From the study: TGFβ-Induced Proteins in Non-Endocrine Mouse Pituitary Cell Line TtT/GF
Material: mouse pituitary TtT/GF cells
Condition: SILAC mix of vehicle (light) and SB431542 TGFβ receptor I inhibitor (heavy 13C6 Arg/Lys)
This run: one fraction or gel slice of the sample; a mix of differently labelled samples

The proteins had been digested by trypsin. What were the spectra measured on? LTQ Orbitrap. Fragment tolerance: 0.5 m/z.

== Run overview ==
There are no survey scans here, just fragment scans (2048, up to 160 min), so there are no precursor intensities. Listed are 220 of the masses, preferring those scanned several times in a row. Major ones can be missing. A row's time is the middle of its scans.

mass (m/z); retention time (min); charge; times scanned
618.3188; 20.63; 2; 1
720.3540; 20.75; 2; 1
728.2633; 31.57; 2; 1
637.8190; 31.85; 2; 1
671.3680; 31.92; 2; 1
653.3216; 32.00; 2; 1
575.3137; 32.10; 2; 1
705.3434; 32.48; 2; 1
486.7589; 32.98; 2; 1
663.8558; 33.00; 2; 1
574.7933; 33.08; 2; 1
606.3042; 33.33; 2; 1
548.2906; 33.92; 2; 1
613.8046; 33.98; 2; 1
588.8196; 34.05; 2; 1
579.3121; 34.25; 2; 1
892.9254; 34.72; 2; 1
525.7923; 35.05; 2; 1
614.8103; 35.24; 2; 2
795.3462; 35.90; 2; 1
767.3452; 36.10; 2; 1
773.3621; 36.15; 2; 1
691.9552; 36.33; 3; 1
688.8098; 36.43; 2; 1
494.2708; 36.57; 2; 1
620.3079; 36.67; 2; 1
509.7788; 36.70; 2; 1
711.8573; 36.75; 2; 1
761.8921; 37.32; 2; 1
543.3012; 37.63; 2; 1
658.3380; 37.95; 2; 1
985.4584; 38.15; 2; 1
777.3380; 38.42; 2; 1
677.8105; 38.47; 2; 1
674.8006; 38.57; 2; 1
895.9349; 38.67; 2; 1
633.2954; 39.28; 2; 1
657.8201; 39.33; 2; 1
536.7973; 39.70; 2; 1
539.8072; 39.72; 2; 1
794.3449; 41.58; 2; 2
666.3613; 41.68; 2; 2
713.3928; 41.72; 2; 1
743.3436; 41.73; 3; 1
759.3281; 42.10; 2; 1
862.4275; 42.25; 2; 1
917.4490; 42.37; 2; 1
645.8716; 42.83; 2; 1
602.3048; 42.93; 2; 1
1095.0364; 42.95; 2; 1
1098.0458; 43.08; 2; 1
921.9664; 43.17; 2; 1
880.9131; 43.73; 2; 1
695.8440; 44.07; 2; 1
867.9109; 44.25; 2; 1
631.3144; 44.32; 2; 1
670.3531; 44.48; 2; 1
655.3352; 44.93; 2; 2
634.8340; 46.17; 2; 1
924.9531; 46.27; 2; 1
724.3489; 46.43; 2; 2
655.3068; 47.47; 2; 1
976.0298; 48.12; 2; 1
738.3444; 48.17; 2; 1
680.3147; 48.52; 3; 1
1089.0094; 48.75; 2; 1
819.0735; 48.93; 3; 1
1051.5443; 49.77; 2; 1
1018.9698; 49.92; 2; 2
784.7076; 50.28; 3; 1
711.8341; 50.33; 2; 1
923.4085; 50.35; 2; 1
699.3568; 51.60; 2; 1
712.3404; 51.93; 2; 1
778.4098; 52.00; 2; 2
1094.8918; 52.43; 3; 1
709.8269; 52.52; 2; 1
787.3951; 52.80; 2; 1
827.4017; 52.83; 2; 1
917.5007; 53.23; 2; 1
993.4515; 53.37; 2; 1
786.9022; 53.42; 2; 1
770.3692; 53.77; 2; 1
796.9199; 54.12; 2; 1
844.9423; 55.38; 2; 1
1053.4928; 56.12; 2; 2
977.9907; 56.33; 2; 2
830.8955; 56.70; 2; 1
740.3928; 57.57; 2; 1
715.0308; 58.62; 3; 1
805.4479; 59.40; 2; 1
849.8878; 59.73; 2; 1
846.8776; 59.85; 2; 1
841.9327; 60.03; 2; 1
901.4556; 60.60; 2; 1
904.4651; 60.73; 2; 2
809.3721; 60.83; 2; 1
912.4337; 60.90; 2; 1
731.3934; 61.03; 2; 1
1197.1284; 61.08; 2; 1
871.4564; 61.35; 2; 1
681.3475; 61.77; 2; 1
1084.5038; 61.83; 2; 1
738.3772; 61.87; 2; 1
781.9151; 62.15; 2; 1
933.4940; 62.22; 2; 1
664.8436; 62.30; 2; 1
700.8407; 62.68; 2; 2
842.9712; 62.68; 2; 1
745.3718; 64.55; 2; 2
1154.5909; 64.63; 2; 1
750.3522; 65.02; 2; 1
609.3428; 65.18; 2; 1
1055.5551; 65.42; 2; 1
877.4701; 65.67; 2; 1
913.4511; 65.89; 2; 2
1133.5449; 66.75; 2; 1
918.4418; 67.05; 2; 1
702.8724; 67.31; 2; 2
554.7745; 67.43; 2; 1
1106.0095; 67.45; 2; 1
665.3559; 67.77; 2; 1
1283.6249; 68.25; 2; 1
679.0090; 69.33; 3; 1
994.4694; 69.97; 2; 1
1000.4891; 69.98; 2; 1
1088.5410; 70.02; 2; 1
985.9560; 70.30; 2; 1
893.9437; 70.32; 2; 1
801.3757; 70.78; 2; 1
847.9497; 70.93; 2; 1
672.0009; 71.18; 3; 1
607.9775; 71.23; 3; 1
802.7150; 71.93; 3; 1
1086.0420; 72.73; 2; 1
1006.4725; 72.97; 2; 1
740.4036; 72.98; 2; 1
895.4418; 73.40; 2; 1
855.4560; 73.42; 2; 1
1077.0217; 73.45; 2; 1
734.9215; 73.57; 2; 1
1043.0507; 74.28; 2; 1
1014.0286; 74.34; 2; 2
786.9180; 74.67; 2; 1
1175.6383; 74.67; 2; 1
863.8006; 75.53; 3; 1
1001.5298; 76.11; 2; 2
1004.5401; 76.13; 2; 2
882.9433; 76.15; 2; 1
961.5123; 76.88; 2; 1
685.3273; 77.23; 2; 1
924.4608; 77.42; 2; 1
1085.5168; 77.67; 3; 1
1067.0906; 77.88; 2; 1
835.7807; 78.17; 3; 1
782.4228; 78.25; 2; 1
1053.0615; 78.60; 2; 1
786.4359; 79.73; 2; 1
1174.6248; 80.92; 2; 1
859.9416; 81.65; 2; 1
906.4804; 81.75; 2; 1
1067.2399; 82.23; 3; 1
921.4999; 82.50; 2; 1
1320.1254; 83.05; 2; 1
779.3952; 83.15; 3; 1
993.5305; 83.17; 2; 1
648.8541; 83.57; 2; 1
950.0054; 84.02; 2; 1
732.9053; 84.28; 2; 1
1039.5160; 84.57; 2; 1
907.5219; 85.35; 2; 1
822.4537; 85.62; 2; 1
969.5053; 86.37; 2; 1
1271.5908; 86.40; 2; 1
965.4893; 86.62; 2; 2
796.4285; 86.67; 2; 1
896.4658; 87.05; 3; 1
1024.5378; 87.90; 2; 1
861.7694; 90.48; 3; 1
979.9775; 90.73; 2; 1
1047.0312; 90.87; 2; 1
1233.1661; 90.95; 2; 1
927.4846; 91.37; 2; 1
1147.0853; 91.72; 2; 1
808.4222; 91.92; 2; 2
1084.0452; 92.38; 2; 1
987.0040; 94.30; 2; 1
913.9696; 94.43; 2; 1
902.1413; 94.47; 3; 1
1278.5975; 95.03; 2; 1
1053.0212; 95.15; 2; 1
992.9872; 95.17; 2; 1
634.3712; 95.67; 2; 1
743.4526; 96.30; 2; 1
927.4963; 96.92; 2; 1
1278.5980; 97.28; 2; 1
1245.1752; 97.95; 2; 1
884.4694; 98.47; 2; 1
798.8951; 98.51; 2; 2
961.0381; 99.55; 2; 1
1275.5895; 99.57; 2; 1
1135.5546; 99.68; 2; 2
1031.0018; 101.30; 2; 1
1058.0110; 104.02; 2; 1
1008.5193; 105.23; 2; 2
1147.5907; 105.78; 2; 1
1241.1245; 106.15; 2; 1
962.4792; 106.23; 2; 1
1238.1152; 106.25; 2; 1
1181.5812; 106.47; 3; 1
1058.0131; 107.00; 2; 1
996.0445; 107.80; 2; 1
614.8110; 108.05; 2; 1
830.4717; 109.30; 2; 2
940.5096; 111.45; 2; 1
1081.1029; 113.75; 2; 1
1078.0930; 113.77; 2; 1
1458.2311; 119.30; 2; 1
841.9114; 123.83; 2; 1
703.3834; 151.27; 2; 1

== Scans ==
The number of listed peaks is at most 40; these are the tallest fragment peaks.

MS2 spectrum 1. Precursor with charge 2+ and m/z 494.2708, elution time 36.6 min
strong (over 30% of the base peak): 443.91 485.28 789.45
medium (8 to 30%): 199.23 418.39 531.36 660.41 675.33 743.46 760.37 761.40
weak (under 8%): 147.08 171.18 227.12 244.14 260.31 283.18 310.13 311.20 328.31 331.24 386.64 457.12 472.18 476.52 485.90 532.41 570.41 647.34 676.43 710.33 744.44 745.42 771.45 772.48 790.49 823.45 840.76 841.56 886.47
Likeliest peptide: TPEELSAIK - firm
Source protein: Annexin A5 (Anxa5, P48036)
Assigned peaks: 443.91 is y_8^2, 485.28 is precursor-H2O^2, 789.45 is y_7, 660.41 is y_6, 418.39 is y_4, 531.36 is y_5, 199.23 is b_2, 886.47 is y_8, 331.24 is y_3, 841.56 is b_8, 823.45 is b_8-H2O, 710.33 is b_7-H2O, 771.45 is y_7-H2O, 457.12 is b_4, 171.18 is a_2, 570.41 is b_5, 310.13 is b_3-H2O, 260.31 is y_2, 790.49 is y_7 M+1, 147.08 is y_1, 532.41 is y_5 M+1

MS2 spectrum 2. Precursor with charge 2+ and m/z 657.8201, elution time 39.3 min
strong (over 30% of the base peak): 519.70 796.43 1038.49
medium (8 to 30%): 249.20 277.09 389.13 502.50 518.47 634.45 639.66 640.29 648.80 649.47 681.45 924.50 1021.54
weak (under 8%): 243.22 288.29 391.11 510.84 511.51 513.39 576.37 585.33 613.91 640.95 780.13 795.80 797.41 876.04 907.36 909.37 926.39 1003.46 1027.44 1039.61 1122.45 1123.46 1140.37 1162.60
Likeliest peptide: YLNQDYETLR - firm
Source protein: Calpain-2 catalytic subunit (Capn2, O08529)
Assigned peaks: 1038.49 is y_8, 519.70 is y_8^2, 796.43 is y_6, 681.45 is y_5, 924.50 is y_7, 249.20 is a_2, 518.47 is y_4, 389.13 is y_3, 277.09 is b_2, 502.50 is b_4-NH3, 648.80 is precursor-H2O^2, 1021.54 is y_8-NH3, 634.45 is b_5, 576.37 is y_9^2, 1027.44 is b_8, 288.29 is y_2, 909.37 is b_7-NH3, 391.11 is b_3, 907.36 is y_7-NH3, 1039.61 is y_8 M+1, 926.39 is b_7, 1122.45 is b_9-H2O

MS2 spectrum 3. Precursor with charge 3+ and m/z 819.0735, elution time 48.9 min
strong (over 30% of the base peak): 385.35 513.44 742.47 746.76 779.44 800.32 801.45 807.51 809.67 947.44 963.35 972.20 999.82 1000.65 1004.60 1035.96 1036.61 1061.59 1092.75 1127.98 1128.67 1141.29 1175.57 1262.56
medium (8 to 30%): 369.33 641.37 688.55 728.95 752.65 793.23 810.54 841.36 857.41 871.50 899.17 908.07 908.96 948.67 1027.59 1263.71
Likeliest peptide: SLAGQDQEEQKLEQETQQPLR - firm
Source protein: Nestin (Nes, Q6P5H2)
Assigned peaks: 1035.96 is b_18^2, 972.20 is b_17^2, 1141.29 is b_20^2, 1092.75 is y_18^2, 385.35 is y_3, 513.44 is y_4, 742.47 is y_6, 1128.67 is y_9, 1127.98 is y_19^2, 908.07 is b_16^2, 641.37 is y_5, 871.50 is y_7, 793.23 is b_14^2, 752.65 is y_19^3, 857.41 is b_15^2, 728.95 is b_13^2 or y_18^3, 899.17 is b_16-H2O^2

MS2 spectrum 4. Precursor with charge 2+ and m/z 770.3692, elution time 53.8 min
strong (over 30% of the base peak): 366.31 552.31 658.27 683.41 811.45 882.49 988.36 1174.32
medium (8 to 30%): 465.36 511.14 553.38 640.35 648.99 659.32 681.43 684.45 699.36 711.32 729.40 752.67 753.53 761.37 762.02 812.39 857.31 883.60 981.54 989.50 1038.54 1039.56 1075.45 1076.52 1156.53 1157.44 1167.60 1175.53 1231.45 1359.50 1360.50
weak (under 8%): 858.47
Likeliest peptide: GWEEGVAQMSVGQR(+6.02) - firm
Source protein: Peptidyl-prolyl cis-trans isomerase FKBP1A (Fkbp1a, P26883)
Assigned peaks: 882.49 is y_8, 552.31 is y_5, 366.31 is y_3, 683.41 is y_6, 811.45 is y_7, 1174.32 is b_11, 988.36 is b_9, 658.27 is b_6, 465.36 is y_4, 883.60 is y_8 M+1, 761.37 is precursor-H2O^2, 1156.53 is b_11-H2O, 1038.54 is y_10, 640.35 is b_6-H2O, 1075.45 is b_10, 1157.44 is b_11-H2O M+1, 729.40 is b_7, 648.99 is y_12^2, 1359.50 is b_13, 857.31 is b_8, 989.50 is b_9 M+1, 1076.52 is b_10 M+1, 1360.50 is b_13 M+1, 812.39 is y_7 M+1, 684.45 is y_6 M+1, 553.38 is y_5 M+1, 981.54 is y_9, 1039.56 is y_10 M+1, 1167.60 is y_11, 711.32 is b_7-H2O, 1231.45 is b_12, 659.32 is b_6 M+1, 858.47 is b_8 M+1

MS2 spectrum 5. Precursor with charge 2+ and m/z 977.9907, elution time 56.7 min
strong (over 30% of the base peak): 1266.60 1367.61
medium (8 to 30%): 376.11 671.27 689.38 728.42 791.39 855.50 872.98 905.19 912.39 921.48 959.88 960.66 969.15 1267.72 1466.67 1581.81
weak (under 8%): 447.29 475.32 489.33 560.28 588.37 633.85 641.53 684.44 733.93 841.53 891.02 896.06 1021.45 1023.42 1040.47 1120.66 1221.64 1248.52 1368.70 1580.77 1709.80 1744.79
Likeliest peptide: LPYDVTPEQALSHEEVK - firm
Source protein: Ras GTPase-activating-like protein IQGAP1 (Iqgap1, Q9JKF1)
Assigned peaks: 1266.60 is y_11, 1367.61 is y_12, 905.19 is b_16^2, 728.42 is y_6, 1267.72 is y_11 M+1, 1466.67 is y_13, 872.98 is y_15^2, 921.48 is y_16^2, 671.27 is b_6-H2O, 1581.81 is y_14, 912.39 is y_8, 969.15 is precursor-H2O^2, 855.50 is b_15^2, 689.38 is b_6, 489.33 is b_4, 841.53 is y_7, 1709.80 is b_15, 1248.52 is y_11-H2O, 733.93 is y_13^2, 1580.77 is b_14, 560.28 is a_5, 1023.42 is y_9-NH3, 633.85 is y_11^2, 1744.79 is y_15, 588.37 is b_5, 1040.47 is y_9, 641.53 is y_5, 1368.70 is y_12 M+1, 684.44 is y_12^2

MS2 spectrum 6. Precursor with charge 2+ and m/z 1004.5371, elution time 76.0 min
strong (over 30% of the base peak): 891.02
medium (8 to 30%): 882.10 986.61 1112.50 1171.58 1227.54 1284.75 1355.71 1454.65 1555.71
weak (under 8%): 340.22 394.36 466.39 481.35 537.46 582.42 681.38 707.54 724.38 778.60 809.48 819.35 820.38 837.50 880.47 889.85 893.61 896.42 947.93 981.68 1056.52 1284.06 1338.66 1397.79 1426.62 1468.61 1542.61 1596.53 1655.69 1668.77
Likeliest peptide: LNPQTGLIDYDQLALTAR(+6.02) - good
Source protein: Serine hydroxymethyltransferase, mitochondrial (Shmt2, Q9CZN7)
Assigned peaks: 891.02 is y_16^2, 1171.58 is y_10, 1555.71 is y_14, 882.10 is y_16-H2O^2, 1284.75 is y_11, 1454.65 is y_13 or b_13-NH3, 1056.52 is y_9, 837.50 is b_8, 947.93 is y_17^2, 1655.69 is b_15, 893.61 is y_8, 809.48 is a_8, 820.38 is b_8-NH3, 724.38 is b_7, 1542.61 is b_14, 819.35 is b_8-H2O, 466.39 is y_4, 1397.79 is y_12

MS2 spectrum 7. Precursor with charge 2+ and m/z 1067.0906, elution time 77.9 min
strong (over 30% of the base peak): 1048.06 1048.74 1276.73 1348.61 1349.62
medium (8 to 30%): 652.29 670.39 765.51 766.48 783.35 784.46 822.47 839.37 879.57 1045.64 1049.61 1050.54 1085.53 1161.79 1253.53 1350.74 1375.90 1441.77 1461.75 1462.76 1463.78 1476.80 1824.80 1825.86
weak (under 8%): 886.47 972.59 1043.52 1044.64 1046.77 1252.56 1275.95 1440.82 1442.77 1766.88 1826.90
Likeliest peptide: TILSNQTVDIPENVEITLK(+6.02) - good
Source protein: Large ribosomal subunit protein uL6 (Rpl9, P51410)
Assigned peaks: 1048.74 is y_9, 1276.73 is y_11, 1085.53 is b_10, 1049.61 is y_9 M+1, 1161.79 is y_10, 839.37 is b_8-H2O, 1476.80 is y_13, 822.47 is y_7, 1375.90 is y_12, 972.59 is b_9, 1766.88 is b_16

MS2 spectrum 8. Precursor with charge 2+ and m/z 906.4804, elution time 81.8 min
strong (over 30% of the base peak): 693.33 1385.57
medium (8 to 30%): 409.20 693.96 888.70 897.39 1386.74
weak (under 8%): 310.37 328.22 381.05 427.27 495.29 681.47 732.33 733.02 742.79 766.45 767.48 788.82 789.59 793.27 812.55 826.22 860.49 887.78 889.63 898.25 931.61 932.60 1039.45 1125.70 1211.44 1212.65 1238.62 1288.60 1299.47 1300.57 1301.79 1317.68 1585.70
Likeliest peptide: IITVPPFLAYGEEGDGK(+6.02) - good
Source protein: Peptidyl-prolyl cis-trans isomerase FKBP9 (Fkbp9, Q9Z247)
Assigned peaks: 1385.57 is y_13, 693.33 is y_13^2, 1386.74 is y_13 M+1, 409.20 is b_4-H2O, 897.39 is precursor-H2O^2, 793.27 is y_15^2, 427.27 is b_4, 742.79 is y_14^2, 1585.70 is y_15, 1288.60 is y_12, 328.22 is b_3

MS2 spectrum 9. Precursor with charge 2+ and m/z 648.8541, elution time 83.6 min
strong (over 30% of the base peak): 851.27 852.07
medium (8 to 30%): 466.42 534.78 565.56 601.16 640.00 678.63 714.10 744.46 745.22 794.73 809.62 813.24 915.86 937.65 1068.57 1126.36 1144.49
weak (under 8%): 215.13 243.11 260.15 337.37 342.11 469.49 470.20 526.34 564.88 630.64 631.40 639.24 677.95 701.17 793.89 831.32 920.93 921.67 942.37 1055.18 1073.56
Likeliest peptide: EVMQMLVELAK(+6.02) - firm
Source protein: Glucose-6-phosphate isomerase (Gpi, P06745)
Assigned peaks: 466.42 is y_4, 565.56 is y_5, 534.78 is y_9^2, 601.16 is b_5-H2O, 809.62 is y_7, 678.63 is y_6, 937.65 is y_8, 1068.57 is y_9, 1144.49 is b_10, 640.00 is precursor-H2O^2, 831.32 is b_7, 470.20 is b_4-H2O, 337.37 is y_3, 342.11 is b_3-H2O, 942.37 is b_8-H2O, 469.49 is y_8^2, 1073.56 is b_9

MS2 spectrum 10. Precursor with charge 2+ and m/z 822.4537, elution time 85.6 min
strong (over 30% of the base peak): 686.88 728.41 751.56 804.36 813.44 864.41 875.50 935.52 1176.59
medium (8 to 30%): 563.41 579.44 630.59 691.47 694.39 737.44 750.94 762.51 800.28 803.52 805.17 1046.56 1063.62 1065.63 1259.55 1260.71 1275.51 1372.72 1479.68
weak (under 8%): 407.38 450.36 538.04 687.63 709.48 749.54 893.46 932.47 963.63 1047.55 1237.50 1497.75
Likeliest peptide: LGTPVLQALGDGDFIK - firm
Source protein: Phosphoenolpyruvate carboxykinase [GTP], mitochondrial (Pck2, Q8BH04)
Assigned peaks: 686.88 is y_13^2, 813.44 is precursor-H2O^2, 751.56 is y_7, 935.52 is y_9, 728.41 is y_14-H2O^2, 1176.59 is y_11, 864.41 is y_8, 875.50 is b_9-H2O, 1063.62 is y_10, 691.47 is b_7-H2O, 579.44 is y_5, 1372.72 is y_13, 762.51 is b_8-H2O, 737.44 is y_14^2, 694.39 is y_6, 563.41 is b_6-H2O, 1479.68 is b_15-H2O, 1046.56 is y_10-NH3, 1275.51 is y_12, 1065.63 is b_11, 932.47 is b_10-H2O, 893.46 is b_9, 1237.50 is b_13, 1497.75 is b_15, 450.36 is b_5-H2O, 709.48 is b_7, 407.38 is y_3

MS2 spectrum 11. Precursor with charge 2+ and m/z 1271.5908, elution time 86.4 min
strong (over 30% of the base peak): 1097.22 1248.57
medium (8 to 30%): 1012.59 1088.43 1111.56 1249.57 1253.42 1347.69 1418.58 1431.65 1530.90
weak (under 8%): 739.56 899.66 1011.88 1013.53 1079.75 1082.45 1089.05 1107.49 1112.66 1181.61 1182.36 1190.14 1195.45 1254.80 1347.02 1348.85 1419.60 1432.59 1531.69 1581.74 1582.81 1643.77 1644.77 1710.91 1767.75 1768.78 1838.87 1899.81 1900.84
Likeliest peptide: YWPQEAGEYAVHVLC(+57.02)NSEDIR(+6.02) - firm
Source protein: Filamin-A (Flna, Q8BTM8)
Assigned peaks: 1097.22 is y_19^2, 1248.57 is y_10, 1012.59 is y_8, 1249.57 is y_10 M+1, 1088.43 is y_19-H2O^2 or y_19-NH3^2, 1347.69 is y_11, 1418.58 is y_12, 1431.65 is b_12, 1111.56 is y_9, 1767.75 is y_15, 1581.74 is y_13, 1643.77 is b_14, 1013.53 is y_8 M+1, 1899.81 is b_16-H2O, 1582.81 is y_13 M+1, 1838.87 is y_16, 1644.77 is b_14 M+1, 1112.66 is y_9 M+1, 1432.59 is b_12 M+1, 1190.14 is y_20^2, 1195.45 is b_10, 1710.91 is y_14, 1107.49 is b_9-NH3, 1768.78 is y_15 M+1, 1348.85 is y_11 M+1, 1419.60 is y_12 M+1, 739.56 is y_6

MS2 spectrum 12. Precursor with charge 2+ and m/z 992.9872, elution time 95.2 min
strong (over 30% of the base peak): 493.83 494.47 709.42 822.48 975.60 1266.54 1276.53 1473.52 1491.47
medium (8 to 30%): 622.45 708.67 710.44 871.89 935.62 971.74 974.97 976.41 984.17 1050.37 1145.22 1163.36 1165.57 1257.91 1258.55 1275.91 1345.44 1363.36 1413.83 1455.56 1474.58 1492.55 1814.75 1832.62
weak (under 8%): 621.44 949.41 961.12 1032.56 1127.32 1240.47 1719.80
Likeliest peptide: SYFSSFTDDIISQPMLK(+6.02) - firm
Source protein: Mitochondrial import receptor subunit TOM70 (Tomm70, Q9CZW5)
Assigned peaks: 1491.47 is b_13, 494.47 is y_4, 709.42 is y_6, 1473.52 is b_13-H2O, 822.48 is y_7, 1276.53 is b_11, 1266.54 is y_11, 1258.55 is b_11-H2O, 1163.36 is b_10, 1832.62 is b_16, 1363.36 is b_12, 1413.83 is y_12, 622.45 is y_5, 935.62 is y_8, 1345.44 is b_12-H2O, 984.17 is precursor-H2O^2, 710.44 is y_6 M+1, 1165.57 is y_10, 1492.55 is b_13 M+1, 1050.37 is b_9, 1814.75 is b_16-H2O, 949.41 is y_16^2, 1719.80 is b_15

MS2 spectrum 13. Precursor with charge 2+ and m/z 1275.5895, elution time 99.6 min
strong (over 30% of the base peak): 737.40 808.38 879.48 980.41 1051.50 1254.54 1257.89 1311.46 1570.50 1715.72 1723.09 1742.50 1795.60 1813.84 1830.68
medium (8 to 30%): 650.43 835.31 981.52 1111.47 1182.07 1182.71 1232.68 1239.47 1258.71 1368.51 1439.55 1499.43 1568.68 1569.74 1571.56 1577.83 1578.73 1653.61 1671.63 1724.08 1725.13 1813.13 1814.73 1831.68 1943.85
Likeliest peptide: LC(+57.02)YVALDFEQEMATAASSSSLEK - firm
Source protein: Actin, cytoplasmic 2 (Actg1, P63260) (or a close relative)
Assigned peaks: 980.41 is y_10, 808.38 is y_8, 737.40 is y_7, 1051.50 is y_11, 879.48 is y_9, 1830.68 is y_17, 1742.50 is b_15, 1570.50 is b_13, 1311.46 is y_13, 1715.72 is y_16, 1813.84 is b_16, 1439.55 is y_14, 1831.68 is y_17 M+1, 1182.71 is y_12, 1671.63 is b_14, 1568.68 is y_15, 1653.61 is b_14-H2O, 1943.85 is y_18, 1499.43 is b_12, 981.52 is y_10 M+1, 1368.51 is b_11, 1111.47 is b_9, 1814.73 is b_16 M+1, 1569.74 is y_15 M+1, 1571.56 is b_13 M+1, 650.43 is y_6, 835.31 is b_7, 1239.47 is b_10

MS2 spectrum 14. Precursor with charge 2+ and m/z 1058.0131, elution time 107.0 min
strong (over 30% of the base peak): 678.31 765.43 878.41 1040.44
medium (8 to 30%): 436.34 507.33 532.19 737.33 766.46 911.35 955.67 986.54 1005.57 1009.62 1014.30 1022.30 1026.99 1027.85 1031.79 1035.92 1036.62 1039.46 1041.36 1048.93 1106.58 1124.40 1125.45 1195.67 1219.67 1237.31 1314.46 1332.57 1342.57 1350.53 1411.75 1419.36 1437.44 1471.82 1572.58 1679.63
Likeliest peptide: AGTLSITEFADMLSGNAGGFR - firm
Source protein: Plectin (Plec, Q9QXS1)
Assigned peaks: 765.43 is y_8, 678.31 is y_7, 878.41 is y_9, 1195.67 is y_12, 1124.40 is y_11, 1332.57 is b_13-H2O, 1009.62 is y_10, 507.33 is y_5, 1437.44 is b_14, 766.46 is y_8 M+1, 1237.31 is b_12, 1350.53 is b_13, 1572.58 is y_15, 436.34 is y_4, 1219.67 is b_12-H2O, 1342.57 is y_13, 1125.45 is y_11 M+1, 1048.93 is precursor-H2O^2, 1106.58 is b_11, 1471.82 is y_14, 1679.63 is b_17

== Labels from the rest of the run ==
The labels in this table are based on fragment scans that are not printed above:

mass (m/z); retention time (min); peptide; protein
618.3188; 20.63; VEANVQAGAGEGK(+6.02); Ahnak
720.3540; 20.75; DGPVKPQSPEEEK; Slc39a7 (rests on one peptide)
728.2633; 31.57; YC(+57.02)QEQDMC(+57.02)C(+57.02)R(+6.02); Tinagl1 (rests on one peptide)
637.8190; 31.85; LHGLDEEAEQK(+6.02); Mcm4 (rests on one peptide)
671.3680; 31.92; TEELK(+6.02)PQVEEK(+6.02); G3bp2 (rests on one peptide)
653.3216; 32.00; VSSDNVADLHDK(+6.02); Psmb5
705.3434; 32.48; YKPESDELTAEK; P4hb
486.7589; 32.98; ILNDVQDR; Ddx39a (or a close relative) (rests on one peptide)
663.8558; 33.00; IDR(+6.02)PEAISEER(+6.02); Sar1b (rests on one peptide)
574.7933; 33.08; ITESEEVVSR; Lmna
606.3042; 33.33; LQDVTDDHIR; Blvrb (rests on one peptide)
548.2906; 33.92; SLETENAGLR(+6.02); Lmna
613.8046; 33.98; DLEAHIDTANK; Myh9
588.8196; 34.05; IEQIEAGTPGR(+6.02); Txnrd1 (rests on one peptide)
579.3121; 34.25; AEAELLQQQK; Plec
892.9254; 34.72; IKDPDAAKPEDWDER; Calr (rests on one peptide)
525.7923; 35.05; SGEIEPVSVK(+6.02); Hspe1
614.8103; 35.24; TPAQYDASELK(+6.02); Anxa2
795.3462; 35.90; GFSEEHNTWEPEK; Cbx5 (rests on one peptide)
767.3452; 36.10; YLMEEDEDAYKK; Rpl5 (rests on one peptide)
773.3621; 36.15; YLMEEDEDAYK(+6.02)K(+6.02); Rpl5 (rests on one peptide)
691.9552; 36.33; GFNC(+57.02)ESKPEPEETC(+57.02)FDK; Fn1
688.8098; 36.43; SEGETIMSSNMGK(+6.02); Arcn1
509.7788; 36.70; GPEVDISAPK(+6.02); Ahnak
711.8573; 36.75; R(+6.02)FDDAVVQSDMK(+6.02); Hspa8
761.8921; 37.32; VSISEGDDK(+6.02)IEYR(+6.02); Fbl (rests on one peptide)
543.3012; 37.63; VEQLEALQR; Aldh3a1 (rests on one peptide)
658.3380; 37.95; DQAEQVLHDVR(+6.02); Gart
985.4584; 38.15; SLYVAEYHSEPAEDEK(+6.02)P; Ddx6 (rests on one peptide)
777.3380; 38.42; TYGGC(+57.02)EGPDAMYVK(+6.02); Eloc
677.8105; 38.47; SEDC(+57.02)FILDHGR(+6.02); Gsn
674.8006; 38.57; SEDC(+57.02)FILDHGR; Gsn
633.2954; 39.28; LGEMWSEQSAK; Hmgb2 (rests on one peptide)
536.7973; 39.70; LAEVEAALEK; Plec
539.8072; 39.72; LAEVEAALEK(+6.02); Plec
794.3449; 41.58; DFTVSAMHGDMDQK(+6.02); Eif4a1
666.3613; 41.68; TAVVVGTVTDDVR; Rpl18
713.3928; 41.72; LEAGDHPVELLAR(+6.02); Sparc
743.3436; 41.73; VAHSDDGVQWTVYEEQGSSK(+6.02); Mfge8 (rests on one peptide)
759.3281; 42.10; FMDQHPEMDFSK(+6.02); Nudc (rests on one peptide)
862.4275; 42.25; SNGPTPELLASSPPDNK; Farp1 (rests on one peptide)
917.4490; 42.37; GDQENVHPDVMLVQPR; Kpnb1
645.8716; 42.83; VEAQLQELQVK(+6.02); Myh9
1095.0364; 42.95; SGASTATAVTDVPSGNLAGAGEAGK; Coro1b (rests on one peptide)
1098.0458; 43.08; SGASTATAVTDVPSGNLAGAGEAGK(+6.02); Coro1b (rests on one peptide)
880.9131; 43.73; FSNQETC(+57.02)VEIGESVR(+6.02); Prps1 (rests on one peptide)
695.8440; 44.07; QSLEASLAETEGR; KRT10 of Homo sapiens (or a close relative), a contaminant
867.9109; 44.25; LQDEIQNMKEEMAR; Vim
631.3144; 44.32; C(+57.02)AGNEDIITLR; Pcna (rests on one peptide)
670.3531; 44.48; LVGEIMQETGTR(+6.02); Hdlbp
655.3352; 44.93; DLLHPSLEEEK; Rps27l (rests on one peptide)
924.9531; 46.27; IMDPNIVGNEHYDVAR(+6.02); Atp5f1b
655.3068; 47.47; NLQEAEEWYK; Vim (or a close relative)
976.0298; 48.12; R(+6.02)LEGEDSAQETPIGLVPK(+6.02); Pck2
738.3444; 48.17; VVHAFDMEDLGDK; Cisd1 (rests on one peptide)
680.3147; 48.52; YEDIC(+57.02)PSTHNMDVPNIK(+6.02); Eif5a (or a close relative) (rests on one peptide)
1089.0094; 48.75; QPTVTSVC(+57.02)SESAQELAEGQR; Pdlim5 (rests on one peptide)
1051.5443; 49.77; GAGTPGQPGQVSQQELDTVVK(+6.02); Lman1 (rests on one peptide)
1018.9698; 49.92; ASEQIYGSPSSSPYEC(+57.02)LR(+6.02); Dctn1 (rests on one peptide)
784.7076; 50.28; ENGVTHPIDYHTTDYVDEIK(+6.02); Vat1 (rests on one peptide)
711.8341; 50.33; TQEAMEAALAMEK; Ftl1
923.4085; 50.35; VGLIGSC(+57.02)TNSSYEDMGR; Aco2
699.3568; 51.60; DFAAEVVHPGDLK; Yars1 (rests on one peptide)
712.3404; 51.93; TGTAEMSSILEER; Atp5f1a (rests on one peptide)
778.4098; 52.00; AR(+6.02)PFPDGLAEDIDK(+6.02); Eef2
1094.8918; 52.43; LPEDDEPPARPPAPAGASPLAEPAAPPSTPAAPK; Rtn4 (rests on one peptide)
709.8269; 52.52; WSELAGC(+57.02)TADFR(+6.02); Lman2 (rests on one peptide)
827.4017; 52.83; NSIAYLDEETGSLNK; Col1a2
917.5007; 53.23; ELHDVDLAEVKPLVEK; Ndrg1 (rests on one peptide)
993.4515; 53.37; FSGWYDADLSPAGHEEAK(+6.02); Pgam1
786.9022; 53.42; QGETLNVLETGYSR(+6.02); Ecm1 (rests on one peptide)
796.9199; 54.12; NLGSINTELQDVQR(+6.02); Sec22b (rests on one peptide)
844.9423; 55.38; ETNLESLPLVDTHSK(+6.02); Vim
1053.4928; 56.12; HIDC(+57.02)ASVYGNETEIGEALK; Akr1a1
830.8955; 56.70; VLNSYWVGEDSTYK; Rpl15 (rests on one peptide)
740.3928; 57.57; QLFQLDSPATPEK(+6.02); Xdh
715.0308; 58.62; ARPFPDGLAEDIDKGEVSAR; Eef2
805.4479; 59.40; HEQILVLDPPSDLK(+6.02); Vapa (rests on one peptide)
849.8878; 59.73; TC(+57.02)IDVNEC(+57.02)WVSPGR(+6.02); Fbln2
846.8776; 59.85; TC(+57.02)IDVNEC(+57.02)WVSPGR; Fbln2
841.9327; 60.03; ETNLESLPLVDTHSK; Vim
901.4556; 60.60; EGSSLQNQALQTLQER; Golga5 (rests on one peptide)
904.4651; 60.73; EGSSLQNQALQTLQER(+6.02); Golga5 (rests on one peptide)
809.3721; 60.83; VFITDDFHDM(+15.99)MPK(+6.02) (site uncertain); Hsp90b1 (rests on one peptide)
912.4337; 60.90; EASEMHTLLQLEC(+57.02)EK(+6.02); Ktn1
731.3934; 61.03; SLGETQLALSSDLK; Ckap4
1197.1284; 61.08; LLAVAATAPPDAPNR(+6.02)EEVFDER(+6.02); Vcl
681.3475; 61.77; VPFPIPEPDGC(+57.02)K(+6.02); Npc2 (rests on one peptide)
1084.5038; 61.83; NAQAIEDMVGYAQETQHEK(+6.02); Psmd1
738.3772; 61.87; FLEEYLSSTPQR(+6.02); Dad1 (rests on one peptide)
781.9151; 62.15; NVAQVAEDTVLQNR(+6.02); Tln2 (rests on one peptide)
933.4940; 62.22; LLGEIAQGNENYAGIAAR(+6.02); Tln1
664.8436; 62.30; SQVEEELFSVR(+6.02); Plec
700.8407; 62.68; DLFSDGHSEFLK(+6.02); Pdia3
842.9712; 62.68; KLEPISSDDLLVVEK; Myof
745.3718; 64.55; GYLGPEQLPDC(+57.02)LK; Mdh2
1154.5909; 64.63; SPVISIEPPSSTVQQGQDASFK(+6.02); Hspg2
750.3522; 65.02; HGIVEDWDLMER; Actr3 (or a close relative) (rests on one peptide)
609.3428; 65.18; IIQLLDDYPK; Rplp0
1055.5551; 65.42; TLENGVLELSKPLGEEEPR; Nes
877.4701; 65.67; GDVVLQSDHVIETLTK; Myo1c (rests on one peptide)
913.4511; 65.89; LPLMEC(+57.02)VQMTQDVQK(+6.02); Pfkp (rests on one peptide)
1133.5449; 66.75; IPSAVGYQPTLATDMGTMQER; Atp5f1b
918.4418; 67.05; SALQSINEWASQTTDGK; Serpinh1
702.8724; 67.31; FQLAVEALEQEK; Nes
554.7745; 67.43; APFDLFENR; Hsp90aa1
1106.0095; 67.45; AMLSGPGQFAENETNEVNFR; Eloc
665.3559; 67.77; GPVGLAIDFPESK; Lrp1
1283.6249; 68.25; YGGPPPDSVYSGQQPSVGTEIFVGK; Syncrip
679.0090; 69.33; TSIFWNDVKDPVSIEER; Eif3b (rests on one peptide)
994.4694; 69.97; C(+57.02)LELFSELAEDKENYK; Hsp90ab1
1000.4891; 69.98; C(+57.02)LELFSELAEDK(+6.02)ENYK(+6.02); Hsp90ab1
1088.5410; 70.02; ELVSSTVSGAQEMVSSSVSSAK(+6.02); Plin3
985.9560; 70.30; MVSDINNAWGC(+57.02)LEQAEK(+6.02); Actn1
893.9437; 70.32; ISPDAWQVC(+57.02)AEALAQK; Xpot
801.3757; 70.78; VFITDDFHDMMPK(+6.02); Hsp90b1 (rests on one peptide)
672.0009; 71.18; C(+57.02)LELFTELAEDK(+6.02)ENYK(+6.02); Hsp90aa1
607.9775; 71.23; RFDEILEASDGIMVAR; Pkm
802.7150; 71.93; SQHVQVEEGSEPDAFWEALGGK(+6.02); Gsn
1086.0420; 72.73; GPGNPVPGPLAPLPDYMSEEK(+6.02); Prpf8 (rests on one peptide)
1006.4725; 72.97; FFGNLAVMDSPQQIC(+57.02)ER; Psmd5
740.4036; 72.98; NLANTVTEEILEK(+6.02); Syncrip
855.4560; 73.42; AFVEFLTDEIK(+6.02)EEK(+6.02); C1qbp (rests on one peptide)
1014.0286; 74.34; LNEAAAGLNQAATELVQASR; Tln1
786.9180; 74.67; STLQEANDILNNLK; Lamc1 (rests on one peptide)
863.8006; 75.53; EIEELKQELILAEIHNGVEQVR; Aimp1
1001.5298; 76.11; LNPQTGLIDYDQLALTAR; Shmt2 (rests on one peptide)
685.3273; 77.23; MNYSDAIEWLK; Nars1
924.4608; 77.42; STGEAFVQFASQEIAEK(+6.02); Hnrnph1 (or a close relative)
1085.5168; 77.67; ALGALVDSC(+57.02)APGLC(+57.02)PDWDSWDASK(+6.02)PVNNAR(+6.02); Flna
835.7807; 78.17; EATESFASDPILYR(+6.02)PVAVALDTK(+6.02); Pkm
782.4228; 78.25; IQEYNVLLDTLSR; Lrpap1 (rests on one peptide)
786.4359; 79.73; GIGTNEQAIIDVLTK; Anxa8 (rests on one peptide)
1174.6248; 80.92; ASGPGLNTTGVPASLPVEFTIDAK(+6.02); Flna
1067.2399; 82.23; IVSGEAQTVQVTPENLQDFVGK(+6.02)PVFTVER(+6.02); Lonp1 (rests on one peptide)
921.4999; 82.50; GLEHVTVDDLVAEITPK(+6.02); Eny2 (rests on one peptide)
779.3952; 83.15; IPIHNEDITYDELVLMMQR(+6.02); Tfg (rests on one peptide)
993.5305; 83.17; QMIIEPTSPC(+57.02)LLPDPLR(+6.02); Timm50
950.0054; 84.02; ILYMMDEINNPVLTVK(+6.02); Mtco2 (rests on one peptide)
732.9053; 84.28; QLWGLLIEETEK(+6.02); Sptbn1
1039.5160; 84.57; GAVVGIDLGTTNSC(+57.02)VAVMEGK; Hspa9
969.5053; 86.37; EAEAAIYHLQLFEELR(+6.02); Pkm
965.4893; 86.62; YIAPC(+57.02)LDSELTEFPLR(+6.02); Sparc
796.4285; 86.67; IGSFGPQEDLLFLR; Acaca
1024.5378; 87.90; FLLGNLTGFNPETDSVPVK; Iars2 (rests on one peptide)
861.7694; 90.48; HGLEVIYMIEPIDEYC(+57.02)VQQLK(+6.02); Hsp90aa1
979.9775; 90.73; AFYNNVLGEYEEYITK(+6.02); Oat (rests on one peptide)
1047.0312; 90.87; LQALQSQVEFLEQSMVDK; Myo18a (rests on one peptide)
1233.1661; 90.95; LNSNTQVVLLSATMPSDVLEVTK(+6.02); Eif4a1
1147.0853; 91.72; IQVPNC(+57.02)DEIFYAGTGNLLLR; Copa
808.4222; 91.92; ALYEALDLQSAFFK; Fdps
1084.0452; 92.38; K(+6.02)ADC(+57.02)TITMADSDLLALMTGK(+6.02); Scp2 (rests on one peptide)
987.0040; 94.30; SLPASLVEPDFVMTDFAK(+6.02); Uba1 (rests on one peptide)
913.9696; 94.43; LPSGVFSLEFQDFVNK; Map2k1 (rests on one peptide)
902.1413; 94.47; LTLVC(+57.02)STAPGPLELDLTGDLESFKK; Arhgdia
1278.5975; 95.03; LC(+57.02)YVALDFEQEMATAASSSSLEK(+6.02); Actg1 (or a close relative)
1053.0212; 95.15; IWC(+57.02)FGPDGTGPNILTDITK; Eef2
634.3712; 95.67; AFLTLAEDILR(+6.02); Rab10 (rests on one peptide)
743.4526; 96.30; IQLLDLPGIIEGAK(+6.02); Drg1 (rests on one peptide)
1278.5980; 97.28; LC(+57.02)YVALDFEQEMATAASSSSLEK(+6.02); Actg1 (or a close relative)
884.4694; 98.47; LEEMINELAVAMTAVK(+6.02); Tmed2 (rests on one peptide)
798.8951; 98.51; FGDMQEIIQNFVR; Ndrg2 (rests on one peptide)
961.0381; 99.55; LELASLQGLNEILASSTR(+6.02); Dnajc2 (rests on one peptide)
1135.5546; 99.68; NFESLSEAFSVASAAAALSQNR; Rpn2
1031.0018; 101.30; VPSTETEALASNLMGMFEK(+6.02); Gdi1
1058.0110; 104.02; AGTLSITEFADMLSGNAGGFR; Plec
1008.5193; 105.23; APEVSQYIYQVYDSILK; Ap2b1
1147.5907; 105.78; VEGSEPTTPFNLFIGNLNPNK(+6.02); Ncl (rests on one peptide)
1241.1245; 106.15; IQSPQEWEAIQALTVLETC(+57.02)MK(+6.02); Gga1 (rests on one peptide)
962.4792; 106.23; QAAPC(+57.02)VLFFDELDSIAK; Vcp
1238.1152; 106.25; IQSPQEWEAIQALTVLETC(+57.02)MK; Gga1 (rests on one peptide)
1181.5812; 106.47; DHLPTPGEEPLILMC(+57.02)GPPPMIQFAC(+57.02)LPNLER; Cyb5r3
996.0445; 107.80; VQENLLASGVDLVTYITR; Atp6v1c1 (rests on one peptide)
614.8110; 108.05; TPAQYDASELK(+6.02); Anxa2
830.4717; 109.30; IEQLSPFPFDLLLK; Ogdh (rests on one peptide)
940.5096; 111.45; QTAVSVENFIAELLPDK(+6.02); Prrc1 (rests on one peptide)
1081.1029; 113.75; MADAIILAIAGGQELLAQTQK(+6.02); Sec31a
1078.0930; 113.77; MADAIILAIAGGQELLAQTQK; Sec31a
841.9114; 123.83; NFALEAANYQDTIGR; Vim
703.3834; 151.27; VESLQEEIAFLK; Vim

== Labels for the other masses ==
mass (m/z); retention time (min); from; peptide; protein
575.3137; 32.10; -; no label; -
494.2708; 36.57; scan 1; TPEELSAIK; Anxa5
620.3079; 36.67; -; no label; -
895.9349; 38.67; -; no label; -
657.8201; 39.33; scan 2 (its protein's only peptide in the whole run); YLNQDYETLR; Capn2 (rests on one peptide)
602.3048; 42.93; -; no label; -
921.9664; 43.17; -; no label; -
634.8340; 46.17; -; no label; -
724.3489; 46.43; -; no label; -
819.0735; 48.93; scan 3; SLAGQDQEEQKLEQETQQPLR; Nes
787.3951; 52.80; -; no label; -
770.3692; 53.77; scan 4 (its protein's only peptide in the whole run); GWEEGVAQMSVGQR(+6.02); Fkbp1a (rests on one peptide)
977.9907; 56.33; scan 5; LPYDVTPEQALSHEEVK; Iqgap1
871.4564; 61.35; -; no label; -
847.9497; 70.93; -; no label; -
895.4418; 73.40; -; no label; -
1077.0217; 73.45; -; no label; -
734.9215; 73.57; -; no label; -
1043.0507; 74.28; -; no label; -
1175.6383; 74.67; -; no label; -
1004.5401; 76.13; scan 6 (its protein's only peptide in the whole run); LNPQTGLIDYDQLALTAR(+6.02); Shmt2 (rests on one peptide)
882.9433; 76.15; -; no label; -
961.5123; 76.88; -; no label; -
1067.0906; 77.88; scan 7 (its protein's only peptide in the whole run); TILSNQTVDIPENVEITLK(+6.02); Rpl9 (rests on one peptide)
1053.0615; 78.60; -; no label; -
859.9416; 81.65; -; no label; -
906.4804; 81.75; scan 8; IITVPPFLAYGEEGDGK(+6.02); Fkbp9
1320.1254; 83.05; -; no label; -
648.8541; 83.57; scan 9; EVMQMLVELAK(+6.02); Gpi
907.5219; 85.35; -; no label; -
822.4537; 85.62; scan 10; LGTPVLQALGDGDFIK; Pck2
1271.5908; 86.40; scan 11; YWPQEAGEYAVHVLC(+57.02)NSEDIR(+6.02); Flna
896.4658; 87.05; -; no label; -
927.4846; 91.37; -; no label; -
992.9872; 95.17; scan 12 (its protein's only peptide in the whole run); SYFSSFTDDIISQPMLK(+6.02); Tomm70 (rests on one peptide)
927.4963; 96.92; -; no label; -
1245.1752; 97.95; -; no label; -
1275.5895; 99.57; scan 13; LC(+57.02)YVALDFEQEMATAASSSSLEK; Actg1 (or a close relative)
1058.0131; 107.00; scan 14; AGTLSITEFADMLSGNAGGFR; Plec
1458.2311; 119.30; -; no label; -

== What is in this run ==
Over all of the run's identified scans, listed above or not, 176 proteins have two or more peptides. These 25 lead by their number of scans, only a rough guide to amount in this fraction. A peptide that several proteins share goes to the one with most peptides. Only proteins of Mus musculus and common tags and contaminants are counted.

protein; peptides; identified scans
Vimentin (Vim, P20152); 10; 97
Myosin-9 (Myh9, Q8VDD5); 13; 63
Pyruvate kinase PKM (Pkm, P52480); 6; 39
Plectin (Plec, Q9QXS1); 17; 28
Annexin A2 (Anxa2, P07356); 5; 26
Filamin-A (Flna, Q8BTM8); 10; 23
AHNAK nucleoprotein (Ahnak, E9Q616); 12; 22
Nestin (Nes, Q6P5H2); 11; 20
Heat shock cognate 71 kDa protein (Hspa8, P63017); 6; 19
Alpha-enolase (Eno1, P17182); 3; 18
Fructose-bisphosphate aldolase A (Aldoa, P05064); 6; 17
Endoplasmic reticulum chaperone BiP (Hspa5, P20029); 3; 16
Annexin A5 (Anxa5, P48036); 2; 16
Ras GTPase-activating-like protein IQGAP1 (Iqgap1, Q9JKF1); 7; 15
Actin, cytoplasmic 2 (Actg1, P63260) (or a close relative); 4; 14
Elongation factor 2 (Eef2, P58252); 6; 12
Transitional endoplasmic reticulum ATPase (Vcp, Q01853); 7; 11
Fibulin-2 (Fbln2, P37889); 6; 11
Heat shock protein HSP 90-alpha (Hsp90aa1, P07901); 4; 11
60 kDa heat shock protein, mitochondrial (Hspd1, P63038); 4; 11
Fibronectin (Fn1, P11276); 6; 10
Stress-70 protein, mitochondrial (Hspa9, P38647); 5; 10
Spectrin beta chain, non-erythrocytic 1 (Sptbn1, Q62261); 7; 9
Phosphoglycerate mutase 1 (Pgam1, Q9DBJ1); 2; 9
Talin-1 (Tln1, P26039); 6; 8